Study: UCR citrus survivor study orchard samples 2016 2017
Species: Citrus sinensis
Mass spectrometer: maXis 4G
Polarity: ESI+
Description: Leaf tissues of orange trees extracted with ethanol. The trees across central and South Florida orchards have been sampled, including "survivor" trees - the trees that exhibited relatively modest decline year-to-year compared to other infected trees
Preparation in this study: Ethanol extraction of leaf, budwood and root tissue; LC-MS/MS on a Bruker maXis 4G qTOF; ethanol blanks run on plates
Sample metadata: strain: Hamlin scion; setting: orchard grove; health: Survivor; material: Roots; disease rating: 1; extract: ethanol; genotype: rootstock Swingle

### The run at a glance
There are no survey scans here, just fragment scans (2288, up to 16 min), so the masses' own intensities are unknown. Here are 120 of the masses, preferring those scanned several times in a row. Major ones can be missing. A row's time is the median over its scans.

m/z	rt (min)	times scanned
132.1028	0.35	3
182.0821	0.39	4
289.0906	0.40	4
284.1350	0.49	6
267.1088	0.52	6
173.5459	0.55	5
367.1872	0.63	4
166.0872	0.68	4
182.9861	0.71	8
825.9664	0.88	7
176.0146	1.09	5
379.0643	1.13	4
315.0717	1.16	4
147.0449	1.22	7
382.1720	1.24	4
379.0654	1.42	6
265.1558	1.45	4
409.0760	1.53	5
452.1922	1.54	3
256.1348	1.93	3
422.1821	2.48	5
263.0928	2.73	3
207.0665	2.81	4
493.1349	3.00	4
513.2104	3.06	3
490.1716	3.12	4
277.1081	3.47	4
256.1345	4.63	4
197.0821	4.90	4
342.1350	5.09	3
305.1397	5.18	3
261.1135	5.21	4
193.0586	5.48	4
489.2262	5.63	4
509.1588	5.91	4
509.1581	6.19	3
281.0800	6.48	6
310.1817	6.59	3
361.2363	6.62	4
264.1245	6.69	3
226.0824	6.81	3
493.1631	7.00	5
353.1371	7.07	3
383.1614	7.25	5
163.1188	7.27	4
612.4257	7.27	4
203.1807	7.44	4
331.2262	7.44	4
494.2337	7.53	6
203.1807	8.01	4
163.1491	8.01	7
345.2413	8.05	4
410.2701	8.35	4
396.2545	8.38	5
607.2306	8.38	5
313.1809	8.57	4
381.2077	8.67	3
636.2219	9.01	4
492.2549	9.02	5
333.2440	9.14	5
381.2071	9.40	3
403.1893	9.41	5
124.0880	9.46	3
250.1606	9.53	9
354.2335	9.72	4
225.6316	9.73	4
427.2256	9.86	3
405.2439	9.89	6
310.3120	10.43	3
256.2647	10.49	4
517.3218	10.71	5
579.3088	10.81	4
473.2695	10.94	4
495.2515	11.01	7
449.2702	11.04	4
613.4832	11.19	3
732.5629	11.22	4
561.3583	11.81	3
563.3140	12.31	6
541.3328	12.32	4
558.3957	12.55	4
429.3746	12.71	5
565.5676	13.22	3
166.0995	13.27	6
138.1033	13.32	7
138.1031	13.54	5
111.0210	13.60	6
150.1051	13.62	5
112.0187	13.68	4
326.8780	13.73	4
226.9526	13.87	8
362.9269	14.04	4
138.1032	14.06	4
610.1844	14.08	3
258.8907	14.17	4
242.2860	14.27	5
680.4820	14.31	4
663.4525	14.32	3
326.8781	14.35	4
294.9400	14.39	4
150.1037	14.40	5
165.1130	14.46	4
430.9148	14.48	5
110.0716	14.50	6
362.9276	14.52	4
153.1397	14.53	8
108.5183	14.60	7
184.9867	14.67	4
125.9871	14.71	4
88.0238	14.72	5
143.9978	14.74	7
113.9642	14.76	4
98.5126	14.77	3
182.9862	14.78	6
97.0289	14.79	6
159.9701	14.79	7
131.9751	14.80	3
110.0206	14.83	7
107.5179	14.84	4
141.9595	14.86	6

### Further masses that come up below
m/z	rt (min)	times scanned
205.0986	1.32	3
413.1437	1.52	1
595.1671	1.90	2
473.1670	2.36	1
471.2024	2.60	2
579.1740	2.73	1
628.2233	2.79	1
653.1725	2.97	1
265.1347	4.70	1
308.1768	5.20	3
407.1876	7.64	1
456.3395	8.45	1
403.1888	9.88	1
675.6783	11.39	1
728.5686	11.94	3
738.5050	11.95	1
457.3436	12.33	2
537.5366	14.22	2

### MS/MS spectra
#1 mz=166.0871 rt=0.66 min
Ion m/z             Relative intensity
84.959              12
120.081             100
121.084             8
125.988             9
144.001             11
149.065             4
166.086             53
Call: C9H11NO2, seen as [M+H]+; assigned to Phenylalanine, NC(Cc1ccccc1)C(=O)O. Confidence 0.98. Likely class: Carboxylic acids and derivatives.
Peak assignments:
  m/z 120.081 C8H10N+ phenylalanine immonium
  m/z 166.086 precursor
Structure candidates for C9H11NO2 [M+H]+, most likely first:
  Phenylalanine, NC(Cc1ccccc1)C(=O)O 0.98
  none of these 0.02

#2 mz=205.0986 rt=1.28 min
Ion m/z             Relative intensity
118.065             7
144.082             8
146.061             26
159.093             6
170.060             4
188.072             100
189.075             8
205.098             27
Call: C11H12N2O2, seen as [M+H]+. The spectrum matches Tryptophan, NC(Cc1c[nH]c2ccccc12)C(=O)O (MSI level 2). Alternative with the same formula: O=C(O)CNCc1c[nH]c2ccccc12.
Peak assignments:
  m/z 118.065 C8H8N+
  m/z 144.082 C10H10N+
  m/z 146.061 C9H8NO+
  m/z 170.060 C11H8NO+
  m/z 188.072 C11H10NO2+
  m/z 205.098 precursor

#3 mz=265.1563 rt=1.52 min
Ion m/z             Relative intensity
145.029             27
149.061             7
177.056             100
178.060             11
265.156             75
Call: C14H20N2O3, seen as [M+H]+. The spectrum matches Feruloylputrescine, C(CCCN)NC(=O)C=Cc1ccc(O)c(OC)c1 (MSI level 2).
Peak assignments:
  m/z 145.029 C9H5O2+
  m/z 149.061 C9H9O2+ from *C=Cc1ccc(O)c(OC)c1
  m/z 265.156 precursor

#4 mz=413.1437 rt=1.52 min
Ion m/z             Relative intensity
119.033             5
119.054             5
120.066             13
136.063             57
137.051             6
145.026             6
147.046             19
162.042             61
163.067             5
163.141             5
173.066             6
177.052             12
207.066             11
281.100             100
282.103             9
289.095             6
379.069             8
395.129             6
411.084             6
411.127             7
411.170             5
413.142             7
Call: Likely N6-Threonylcarbamoyladenosine, CC(O)C(NC(=O)Nc1ncnc2c1ncn2C1OC(CO)C(O)C1O)C(=O)O (C15H20N6O8, [M+H]+). Confidence 0.75. Likely class: Purine nucleosides.
Peak assignments:
  m/z 119.033 C4H7O4+
  m/z 120.066 C4H10NO3+ from *NC(C(=O)O)C(C)O
  m/z 162.042 C6H4N5O+
  m/z 173.066 C5H9N4O3+
  m/z 177.052 C6H5N6O+
  m/z 289.095 C13H13N4O4+
  m/z 395.129 C15H19N6O7+
  m/z 413.142 precursor
Structure candidates for C15H20N6O8 [M+H]+, most likely first:
  N6-Threonylcarbamoyladenosine, CC(O)C(NC(=O)Nc1ncnc2c1ncn2C1OC(CO)C(O)C1O)C(=O)O 0.75
  none of these 0.25

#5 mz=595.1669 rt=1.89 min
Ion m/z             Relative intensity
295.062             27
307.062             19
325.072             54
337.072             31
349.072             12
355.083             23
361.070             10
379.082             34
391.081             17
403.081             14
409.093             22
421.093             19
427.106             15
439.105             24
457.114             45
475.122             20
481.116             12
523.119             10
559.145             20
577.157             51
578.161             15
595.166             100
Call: Vicenin 2, C27H30O15, [M+H]+, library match (level 2). SMILES O=c1cc(-c2ccc(O)cc2)oc2c(C3OC(CO)C(O)C(O)C3O)c(O)c(C3OC(CO)C(O)C(O)C3O)c(O)c12. Class: Phenylpropanoids and polyketides > Flavonoids.
Peak assignments:
  m/z 295.062 C17H11O5+
  m/z 307.062 C18H11O5+
  m/z 325.072 C18H13O6+
  m/z 337.072 C19H13O6+
  m/z 355.083 C19H15O7+
  m/z 421.093 C16H21O13+
  m/z 427.106 C15H23O14+
  m/z 439.105 C16H23O14+
  m/z 457.114 C23H21O10+
  m/z 475.122 C23H23O11+
  m/z 523.119 C27H23O11+
  m/z 559.145 C27H27O13+
  m/z 577.157 C27H29O14+
  m/z 595.166 precursor

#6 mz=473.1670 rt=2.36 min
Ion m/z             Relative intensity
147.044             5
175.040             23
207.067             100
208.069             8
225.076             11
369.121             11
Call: Tentatively COc1cc(C=CC(=O)OCC2OC(OC(C)(C)C(=O)O)C(O)C(O)C2O)cc(OC)c1O or a related isomer (C21H28O12, [M+H]+). Confidence 0.51. Likely class: Cinnamic acids and derivatives.
Peak assignments:
  m/z 147.044 C9H7O2+
  m/z 207.067 C11H11O4+
  m/z 225.076 C11H13O5+
  m/z 369.121 C17H21O9+
Structure candidates for C21H28O12 [M+H]+, most likely first:
  COc1cc(C=CC(=O)OCC2OC(OC(C)(C)C(=O)O)C(O)C(O)C2O)cc(OC)c1O 0.35
  COc1cc(C=CC(=O)OC2C(O)C(CO)OC(OC(C)(C)C(=O)O)C2O)cc(OC)c1O (in silico) 0.03
  none of these 0.62

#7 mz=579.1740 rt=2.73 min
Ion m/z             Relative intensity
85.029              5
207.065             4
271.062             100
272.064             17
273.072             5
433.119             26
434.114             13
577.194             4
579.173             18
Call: Tentatively Isorhoifolin, CC1OC(OCC2OC(Oc3cc(O)c4c(=O)cc(-c5ccc(O)cc5)oc4c3)C(O)C(O)C2O)C(O)C(O)C1O or a related isomer (C27H30O14, [M+H]+). Confidence 0.65.
Peak assignments:
  m/z 85.029 C4H5O2+
  m/z 207.065 C11H11O4+
  m/z 271.062 C15H11O5+
  m/z 579.173 precursor

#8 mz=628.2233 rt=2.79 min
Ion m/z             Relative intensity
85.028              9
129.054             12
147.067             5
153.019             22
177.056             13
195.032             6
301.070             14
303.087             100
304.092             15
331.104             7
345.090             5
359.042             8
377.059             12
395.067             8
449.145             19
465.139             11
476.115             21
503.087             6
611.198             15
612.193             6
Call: Hesperidin, COc1ccc(C2CC(=O)c3c(O)cc(OC4OC(COC5OC(C)C(O)C(O)C5O)C(O)C(O)C4O)cc3O2)cc1O or a close isomer (C28H34O15, [M+NH4]+). Confidence 0.96.
Peak assignments:
  m/z 85.028 C4H5O2+
  m/z 129.054 C6H9O3+
  m/z 153.019 C7H5O4+
  m/z 301.070 C16H13O6+
  m/z 303.087 C16H15O6+
  m/z 331.104 C14H19O9+
  m/z 345.090 C25H13O2+
  m/z 359.042 C10H15O14+
  m/z 449.145 C22H25O10+
  m/z 465.139 C22H25O11+
  m/z 611.198 C28H35O15+
  m/z 612.193 C27H34NO15+
Structure candidates for C28H34O15 [M+NH4]+, most likely first:
  Hesperidin, COc1ccc(C2CC(=O)c3c(O)cc(OC4OC(COC5OC(C)C(O)C(O)C5O)C(O)C(O)C4O)cc3O2)cc1O 0.36
  Neohesperidin, COc1ccc(C2CC(=O)c3c(O)cc(OC4OC(CO)C(O)C(O)C4OC4OC(C)C(O)C(O)C4O)cc3O2)cc1O 0.11
  Clematin, COc1cc(C2CC(=O)c3c(O)cc(OC4OC(COC5OC(C)C(O)C(O)C5O)C(O)C(O)C4O)cc3O2)ccc1O 0.04
  none of these 0.49

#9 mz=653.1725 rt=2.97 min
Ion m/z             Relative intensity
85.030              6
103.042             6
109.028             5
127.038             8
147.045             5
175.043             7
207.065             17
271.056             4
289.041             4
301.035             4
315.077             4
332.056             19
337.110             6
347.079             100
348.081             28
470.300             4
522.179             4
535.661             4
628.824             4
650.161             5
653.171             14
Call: Tentatively COc1cc(-c2oc3c(OC)c(O)cc(O)c3c(=O)c2OC2OC(COC(=O)CC(C)(O)CC(=O)O)C(O)C(O)C2O)ccc1O or a related isomer (C29H32O17, [M+H]+). Confidence 0.51.
Peak assignments:
  m/z 109.028 C6H5O2+
  m/z 127.038 C6H7O3+
  m/z 147.045 C9H7O2+
  m/z 207.065 C11H11O4+
  m/z 289.041 C7H13O12+
  m/z 301.035 C15H9O7+
  m/z 337.110 C13H21O10+
  m/z 347.079 C10H19O13+
  m/z 653.171 precursor

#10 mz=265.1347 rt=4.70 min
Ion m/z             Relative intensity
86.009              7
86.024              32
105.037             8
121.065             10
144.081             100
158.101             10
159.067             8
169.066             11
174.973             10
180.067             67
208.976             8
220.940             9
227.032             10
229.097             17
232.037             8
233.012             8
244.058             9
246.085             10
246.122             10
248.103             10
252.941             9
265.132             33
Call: [M+H]+ of C17H16N2O; best candidate, uncertain: N-[2-(1H-indol-3-yl)ethyl]benzamide, O=C(NCCc1c[nH]c2ccccc12)c1ccccc1. Confidence 0.66. Likely class: Indoles and derivatives. A better scan would help confirm this.
Peak assignments:
  m/z 121.065 C8H9O+
  m/z 144.081 C10H10N+
  m/z 265.132 precursor
Structure candidates for C17H16N2O [M+H]+, most likely first:
  N-[2-(1H-indol-3-yl)ethyl]benzamide, O=C(NCCc1c[nH]c2ccccc12)c1ccccc1 0.66
  none of these 0.34

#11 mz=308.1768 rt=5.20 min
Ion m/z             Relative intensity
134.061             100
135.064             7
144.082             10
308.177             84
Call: Likely Evodiamide, CNc1ccccc1C(=O)N(C)CCc1c[nH]c2ccccc12 (C19H21N3O, [M+H]+). Confidence 0.74.
Peak assignments:
  m/z 134.061 C8H8NO+ from *C(=O)c1ccccc1NC
  m/z 144.082 C10H10N+ from *CCc1c[nH]c2ccccc12
  m/z 308.177 precursor
Structure candidates for C19H21N3O [M+H]+, most likely first:
  Evodiamide, CNc1ccccc1C(=O)N(C)CCc1c[nH]c2ccccc12 0.74
  none of these 0.26

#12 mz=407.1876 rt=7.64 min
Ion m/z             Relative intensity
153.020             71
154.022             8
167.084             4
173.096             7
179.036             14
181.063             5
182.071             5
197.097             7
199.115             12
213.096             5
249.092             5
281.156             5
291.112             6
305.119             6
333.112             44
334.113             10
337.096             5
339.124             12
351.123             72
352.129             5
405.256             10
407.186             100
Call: Tentatively Sigmoidin E, CC(C)=CCc1cc(C2CC(=O)c3c(O)cc(O)cc3O2)cc2c1OC(C)(C)C=C2 or a related isomer (C25H26O5, [M+H]+). Confidence 0.50.
Peak assignments:
  m/z 173.096 C12H13O+
  m/z 181.063 C13H9O+
  m/z 197.097 C14H13O+
  m/z 249.092 C17H13O2+
  m/z 305.119 C20H17O3+
  m/z 333.112 C21H17O4+
  m/z 339.124 C20H19O5+
  m/z 351.123 C21H19O5+
  m/z 407.186 precursor
Structure candidates for C25H26O5 [M+H]+, most likely first:
  Sigmoidin E, CC(C)=CCc1cc(C2CC(=O)c3c(O)cc(O)cc3O2)cc2c1OC(C)(C)C=C2 0.31
  none of these 0.69

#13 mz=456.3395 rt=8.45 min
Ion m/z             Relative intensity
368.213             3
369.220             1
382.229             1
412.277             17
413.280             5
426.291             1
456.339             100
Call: Likely ethyl violet, CCN(CC)c1ccc(C(=C2C=CC(=[N+](CC)CC)C=C2)c2ccc(N(CC)CC)cc2)cc1 (C31H42N3, [M]+). Confidence 0.81.
Peak assignments:
  m/z 412.277 C28H34N3+
  m/z 426.291 C29H36N3+
  m/z 456.339 precursor
Structure candidates for C31H42N3 [M]+, most likely first:
  ethyl violet, CCN(CC)c1ccc(C(=C2C=CC(=[N+](CC)CC)C=C2)c2ccc(N(CC)CC)cc2)cc1 0.81
  none of these 0.19

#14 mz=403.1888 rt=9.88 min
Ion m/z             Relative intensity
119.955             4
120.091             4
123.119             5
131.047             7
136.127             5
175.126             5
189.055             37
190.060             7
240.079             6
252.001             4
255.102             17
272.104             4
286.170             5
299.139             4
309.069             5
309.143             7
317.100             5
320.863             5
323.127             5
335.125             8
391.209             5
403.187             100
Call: [M+Na]+ of C24H28O4; best candidate, uncertain: Clausarin, C=CC(C)(C)c1cc2c(O)c3c(c(C(C)(C)C=C)c2oc1=O)OC(C)(C)C=C3. This ion alone may not settle the call. Confidence 0.60.
Peak assignments:
  m/z 131.047 C7H8NaO+
  m/z 189.055 C11H9O3+
  m/z 255.102 C16H15O3+
  m/z 299.139 C20H20NaO+
  m/z 309.143 C18H22NaO3+
  m/z 335.125 C19H20NaO4+
  m/z 403.187 precursor

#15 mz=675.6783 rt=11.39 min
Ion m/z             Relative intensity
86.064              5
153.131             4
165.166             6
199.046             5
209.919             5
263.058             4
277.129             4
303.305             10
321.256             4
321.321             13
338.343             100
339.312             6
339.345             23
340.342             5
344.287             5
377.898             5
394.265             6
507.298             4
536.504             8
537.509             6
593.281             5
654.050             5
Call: Tentatively the lipid FA 22:1 amide (C22H43NO, [2M+H]+). This ion alone may not settle the call. Confidence 0.50.
Peak assignments:
  m/z 303.305 C22H39+
  m/z 338.343 C22H44NO+

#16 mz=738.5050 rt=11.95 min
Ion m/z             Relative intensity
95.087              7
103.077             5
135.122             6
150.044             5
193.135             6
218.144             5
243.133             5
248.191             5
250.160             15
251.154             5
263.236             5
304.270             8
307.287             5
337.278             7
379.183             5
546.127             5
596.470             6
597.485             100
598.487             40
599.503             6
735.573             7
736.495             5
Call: Fragments are those of a phosphatidylethanolamine. Mass fits PE 36:5, C41H72NO8P, as [M+H]+.
Peak assignments:
  m/z 250.160 C18H20N+
  m/z 263.236 C18H31O+
  m/z 599.503 C39H67O4+

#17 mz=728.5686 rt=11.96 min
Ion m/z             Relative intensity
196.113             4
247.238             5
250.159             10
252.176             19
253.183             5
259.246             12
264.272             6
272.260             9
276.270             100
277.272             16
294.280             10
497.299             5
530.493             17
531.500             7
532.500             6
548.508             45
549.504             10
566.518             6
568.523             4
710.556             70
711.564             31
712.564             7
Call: [M+H]+ of HexCer 35:2;O3, C41H77NO9. Confidence 0.95.
Peak assignments:
  m/z 196.113 C14H14N+
  m/z 250.159 C18H20N+
  m/z 252.176 C18H22N+
  m/z 272.260 C16H34NO2+
  m/z 276.270 C19H34N+
  m/z 294.280 C19H36NO+
  m/z 530.493 C35H64NO2+
  m/z 531.500 C32H67O5+
  m/z 549.504 C39H65O+
  m/z 566.518 C35H68NO4+
  m/z 710.556 C41H76NO8+

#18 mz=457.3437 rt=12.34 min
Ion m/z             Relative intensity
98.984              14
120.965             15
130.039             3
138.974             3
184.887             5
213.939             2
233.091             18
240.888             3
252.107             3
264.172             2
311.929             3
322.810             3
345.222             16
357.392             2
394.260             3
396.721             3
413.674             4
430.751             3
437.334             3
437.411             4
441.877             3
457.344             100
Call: [M+Na]+ of C24H51O4P; best candidate, uncertain: Tris(2-ethylhexyl)phosphate, CCCCC(CC)COP(=O)(OCC(CC)CCCC)OCC(CC)CCCC.

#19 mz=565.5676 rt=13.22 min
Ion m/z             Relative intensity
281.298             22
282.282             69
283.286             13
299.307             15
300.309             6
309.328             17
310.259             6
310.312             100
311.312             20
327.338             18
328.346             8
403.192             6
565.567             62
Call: [M+H]+ of C36H72N2O2; probably N-[2-(hexadecanoylamino)ethyl]octadecanamide, CCCCCCCCCCCCCCCCCC(=O)NCCNC(=O)CCCCCCCCCCCCCCC or a near isomer. Confidence 0.71.
Peak assignments:
  m/z 299.307 C18H39N2O+
  m/z 309.328 C20H41N2+
  m/z 310.312 C20H40NO+
  m/z 327.338 C20H43N2O+
  m/z 565.567 precursor

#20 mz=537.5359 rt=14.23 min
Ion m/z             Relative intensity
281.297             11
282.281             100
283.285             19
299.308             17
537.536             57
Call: Tentatively N-[2-(hexadecanoylamino)ethyl]hexadecanamide, CCCCCCCCCCCCCCCC(=O)NCCNC(=O)CCCCCCCCCCCCCCC or a related isomer (C34H68N2O2, [M+H]+). Confidence 0.68.
Peak assignments:
  m/z 281.297 C18H37N2+
  m/z 282.281 C18H36NO+
  m/z 299.308 C18H39N2O+
  m/z 537.536 precursor

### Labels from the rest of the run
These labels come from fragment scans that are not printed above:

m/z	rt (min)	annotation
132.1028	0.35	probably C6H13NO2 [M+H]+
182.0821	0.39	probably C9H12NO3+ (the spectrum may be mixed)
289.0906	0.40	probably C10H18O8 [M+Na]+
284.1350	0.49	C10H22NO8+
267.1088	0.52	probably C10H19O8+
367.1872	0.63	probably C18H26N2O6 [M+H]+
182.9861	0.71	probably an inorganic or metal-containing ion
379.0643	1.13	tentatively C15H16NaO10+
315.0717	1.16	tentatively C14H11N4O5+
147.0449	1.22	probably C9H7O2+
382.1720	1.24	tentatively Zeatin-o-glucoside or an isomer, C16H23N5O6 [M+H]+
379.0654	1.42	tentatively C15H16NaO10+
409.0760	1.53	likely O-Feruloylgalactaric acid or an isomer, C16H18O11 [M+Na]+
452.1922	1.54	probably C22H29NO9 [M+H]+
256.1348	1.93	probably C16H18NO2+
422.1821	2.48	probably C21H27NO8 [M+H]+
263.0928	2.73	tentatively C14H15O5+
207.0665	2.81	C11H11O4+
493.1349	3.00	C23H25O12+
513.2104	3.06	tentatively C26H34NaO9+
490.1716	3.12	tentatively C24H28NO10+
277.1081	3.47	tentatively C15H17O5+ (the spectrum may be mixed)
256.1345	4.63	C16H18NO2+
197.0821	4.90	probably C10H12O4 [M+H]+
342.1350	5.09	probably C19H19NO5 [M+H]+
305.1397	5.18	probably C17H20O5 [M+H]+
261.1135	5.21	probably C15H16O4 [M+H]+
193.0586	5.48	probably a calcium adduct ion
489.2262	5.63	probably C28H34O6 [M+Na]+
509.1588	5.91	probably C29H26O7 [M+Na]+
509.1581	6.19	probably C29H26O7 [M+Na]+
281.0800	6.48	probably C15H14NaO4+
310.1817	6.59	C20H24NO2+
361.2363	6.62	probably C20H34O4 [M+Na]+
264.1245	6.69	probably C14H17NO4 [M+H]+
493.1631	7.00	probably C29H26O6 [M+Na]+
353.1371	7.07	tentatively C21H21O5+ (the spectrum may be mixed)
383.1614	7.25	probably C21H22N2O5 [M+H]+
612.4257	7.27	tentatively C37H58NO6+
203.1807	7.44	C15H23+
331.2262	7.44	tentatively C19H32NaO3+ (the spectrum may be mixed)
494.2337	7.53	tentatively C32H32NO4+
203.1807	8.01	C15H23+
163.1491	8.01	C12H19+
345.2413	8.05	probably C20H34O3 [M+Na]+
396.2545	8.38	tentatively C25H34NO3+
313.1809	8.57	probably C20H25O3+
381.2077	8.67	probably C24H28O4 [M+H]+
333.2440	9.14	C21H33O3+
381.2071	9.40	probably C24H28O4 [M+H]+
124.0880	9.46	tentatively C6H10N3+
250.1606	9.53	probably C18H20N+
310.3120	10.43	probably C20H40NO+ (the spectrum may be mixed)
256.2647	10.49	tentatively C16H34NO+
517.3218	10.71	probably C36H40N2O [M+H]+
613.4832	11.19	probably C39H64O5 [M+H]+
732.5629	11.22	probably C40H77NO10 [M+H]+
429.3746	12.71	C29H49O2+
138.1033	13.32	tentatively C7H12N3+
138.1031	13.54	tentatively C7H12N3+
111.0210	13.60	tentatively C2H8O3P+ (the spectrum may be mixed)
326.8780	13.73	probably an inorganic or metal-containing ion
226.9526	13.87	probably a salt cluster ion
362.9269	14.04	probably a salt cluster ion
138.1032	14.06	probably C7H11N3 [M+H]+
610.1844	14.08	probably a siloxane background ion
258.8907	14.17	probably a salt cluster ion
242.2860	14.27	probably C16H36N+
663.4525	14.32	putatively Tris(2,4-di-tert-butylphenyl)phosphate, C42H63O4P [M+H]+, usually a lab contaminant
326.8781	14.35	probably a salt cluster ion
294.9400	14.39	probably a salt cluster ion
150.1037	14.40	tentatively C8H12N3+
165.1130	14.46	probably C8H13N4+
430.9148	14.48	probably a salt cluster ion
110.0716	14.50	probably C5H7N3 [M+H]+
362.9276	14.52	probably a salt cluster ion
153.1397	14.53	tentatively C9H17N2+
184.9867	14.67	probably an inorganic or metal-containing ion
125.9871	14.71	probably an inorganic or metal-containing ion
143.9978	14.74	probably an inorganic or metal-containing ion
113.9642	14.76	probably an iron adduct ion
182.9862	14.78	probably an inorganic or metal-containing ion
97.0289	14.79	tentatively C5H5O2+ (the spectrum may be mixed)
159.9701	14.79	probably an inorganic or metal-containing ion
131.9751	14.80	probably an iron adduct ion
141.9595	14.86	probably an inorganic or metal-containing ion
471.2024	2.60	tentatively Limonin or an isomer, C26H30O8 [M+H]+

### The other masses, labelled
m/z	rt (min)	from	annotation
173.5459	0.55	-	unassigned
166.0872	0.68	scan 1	Phenylalanine, C9H11NO2 [M+H]+
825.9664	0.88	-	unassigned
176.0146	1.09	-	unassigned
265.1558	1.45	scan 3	putatively Feruloylputrescine, C14H20N2O3 [M+H]+
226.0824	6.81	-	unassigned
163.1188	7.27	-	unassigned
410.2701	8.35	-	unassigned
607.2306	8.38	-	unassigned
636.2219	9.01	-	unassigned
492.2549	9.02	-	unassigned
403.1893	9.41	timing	probably [M+Na]+ of the molecule that gives 381.2071 (C24H28O4)
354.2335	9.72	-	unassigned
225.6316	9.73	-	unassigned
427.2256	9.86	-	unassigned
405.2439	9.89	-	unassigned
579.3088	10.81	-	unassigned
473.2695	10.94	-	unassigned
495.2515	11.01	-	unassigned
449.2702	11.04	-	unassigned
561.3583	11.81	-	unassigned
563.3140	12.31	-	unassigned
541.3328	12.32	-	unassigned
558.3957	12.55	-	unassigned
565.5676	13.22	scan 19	likely N-[2-(hexadecanoylamino)ethyl]octadecanamide or an isomer, C36H72N2O2 [M+H]+, usually a lab contaminant
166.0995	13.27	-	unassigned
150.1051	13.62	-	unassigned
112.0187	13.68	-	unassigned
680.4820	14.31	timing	probably [M+NH4]+ of the molecule that gives 663.4525 (putatively Tris(2,4-di-tert-butylphenyl)phosphate), usually a lab contaminant
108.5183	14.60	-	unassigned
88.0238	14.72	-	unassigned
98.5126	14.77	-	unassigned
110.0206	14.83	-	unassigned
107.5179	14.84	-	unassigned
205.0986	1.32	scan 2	putatively Tryptophan or an isomer, C11H12N2O2 [M+H]+
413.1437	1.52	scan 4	likely N6-Threonylcarbamoyladenosine, C15H20N6O8 [M+H]+
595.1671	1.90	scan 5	putatively Vicenin 2, C27H30O15 [M+H]+
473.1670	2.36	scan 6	tentatively COc1cc(C=CC(=O)OCC2OC(OC(C)(C)C(=O)O)C(O)C(O)C2O)cc(OC)c1O or an isomer, C21H28O12 [M+H]+
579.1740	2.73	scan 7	tentatively Isorhoifolin or an isomer, C27H30O14 [M+H]+
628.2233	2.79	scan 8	Hesperidin or an isomer, C28H34O15 [M+NH4]+
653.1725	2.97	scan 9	tentatively COc1cc(-c2oc3c(OC)c(O)cc(O)c3c(=O)c2OC2OC(COC(=O)CC(C)(O)CC(=O)O)C(O)C(O)C2O)ccc1O or an isomer, C29H32O17 [M+H]+
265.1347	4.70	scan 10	tentatively N-[2-(1H-indol-3-yl)ethyl]benzamide, C17H16N2O [M+H]+
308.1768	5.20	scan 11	likely Evodiamide, C19H21N3O [M+H]+
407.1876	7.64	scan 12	tentatively Sigmoidin E or an isomer, C25H26O5 [M+H]+
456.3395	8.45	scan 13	likely ethyl violet, C31H42N3 [M]+, usually a lab contaminant
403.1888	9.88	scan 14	tentatively Clausarin, C24H28O4 [M+Na]+
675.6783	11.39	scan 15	tentatively FA 22:1 amide, C22H43NO [2M+H]+, usually a lab contaminant
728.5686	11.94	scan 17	HexCer 35:2;O3, C41H77NO9 [M+H]+
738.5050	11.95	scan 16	PE 36:5, C41H72NO8P [M+H]+
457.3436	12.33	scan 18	tentatively Tris(2-ethylhexyl)phosphate, C24H51O4P [M+Na]+, usually a lab contaminant
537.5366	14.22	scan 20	tentatively N-[2-(hexadecanoylamino)ethyl]hexadecanamide or an isomer, C34H68N2O2 [M+H]+, usually a lab contaminant

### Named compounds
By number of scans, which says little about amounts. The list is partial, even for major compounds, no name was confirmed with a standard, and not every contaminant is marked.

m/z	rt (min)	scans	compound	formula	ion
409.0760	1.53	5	likely O-Feruloylgalactaric acid or an isomer	C16H18O11	[M+Na]+
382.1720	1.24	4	tentatively Zeatin-o-glucoside or an isomer	C16H23N5O6	[M+H]+
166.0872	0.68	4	Phenylalanine	C9H11NO2	[M+H]+
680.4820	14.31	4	putatively Tris(2,4-di-tert-butylphenyl)phosphate, usually a lab contaminant	C42H63O4P	probably [M+NH4]+
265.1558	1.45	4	putatively Feruloylputrescine	C14H20N2O3	[M+H]+
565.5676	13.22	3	likely N-[2-(hexadecanoylamino)ethyl]octadecanamide or an isomer, usually a lab contaminant	C36H72N2O2	[M+H]+
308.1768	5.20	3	likely Evodiamide	C19H21N3O	[M+H]+
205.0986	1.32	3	putatively Tryptophan or an isomer	C11H12N2O2	[M+H]+
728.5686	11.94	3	HexCer 35:2;O3	C41H77NO9	[M+H]+
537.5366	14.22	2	tentatively N-[2-(hexadecanoylamino)ethyl]hexadecanamide or an isomer, usually a lab contaminant	C34H68N2O2	[M+H]+
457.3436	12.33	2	tentatively Tris(2-ethylhexyl)phosphate, usually a lab contaminant	C24H51O4P	[M+Na]+
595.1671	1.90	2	putatively Vicenin 2	C27H30O15	[M+H]+
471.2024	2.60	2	tentatively Limonin or an isomer	C26H30O8	[M+H]+
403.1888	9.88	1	tentatively Clausarin	C24H28O4	[M+Na]+
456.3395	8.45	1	likely ethyl violet, usually a lab contaminant	C31H42N3	[M]+
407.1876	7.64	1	tentatively Sigmoidin E or an isomer	C25H26O5	[M+H]+
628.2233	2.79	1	Hesperidin or an isomer	C28H34O15	[M+NH4]+
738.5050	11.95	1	PE 36:5	C41H72NO8P	[M+H]+
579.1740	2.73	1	tentatively Isorhoifolin or an isomer	C27H30O14	[M+H]+
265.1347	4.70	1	tentatively N-[2-(1H-indol-3-yl)ethyl]benzamide	C17H16N2O	[M+H]+
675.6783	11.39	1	tentatively FA 22:1 amide, usually a lab contaminant	C22H43NO	[2M+H]+
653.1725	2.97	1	tentatively COc1cc(-c2oc3c(OC)c(O)cc(O)c3c(=O)c2OC2OC(COC(=O)CC(C)(O)CC(=O)O)C(O)C(O)C2O)ccc1O or an isomer	C29H32O17	[M+H]+
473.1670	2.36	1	tentatively COc1cc(C=CC(=O)OCC2OC(OC(C)(C)C(=O)O)C(O)C(O)C2O)cc(OC)c1O or an isomer	C21H28O12	[M+H]+
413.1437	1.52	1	likely N6-Threonylcarbamoyladenosine	C15H20N6O8	[M+H]+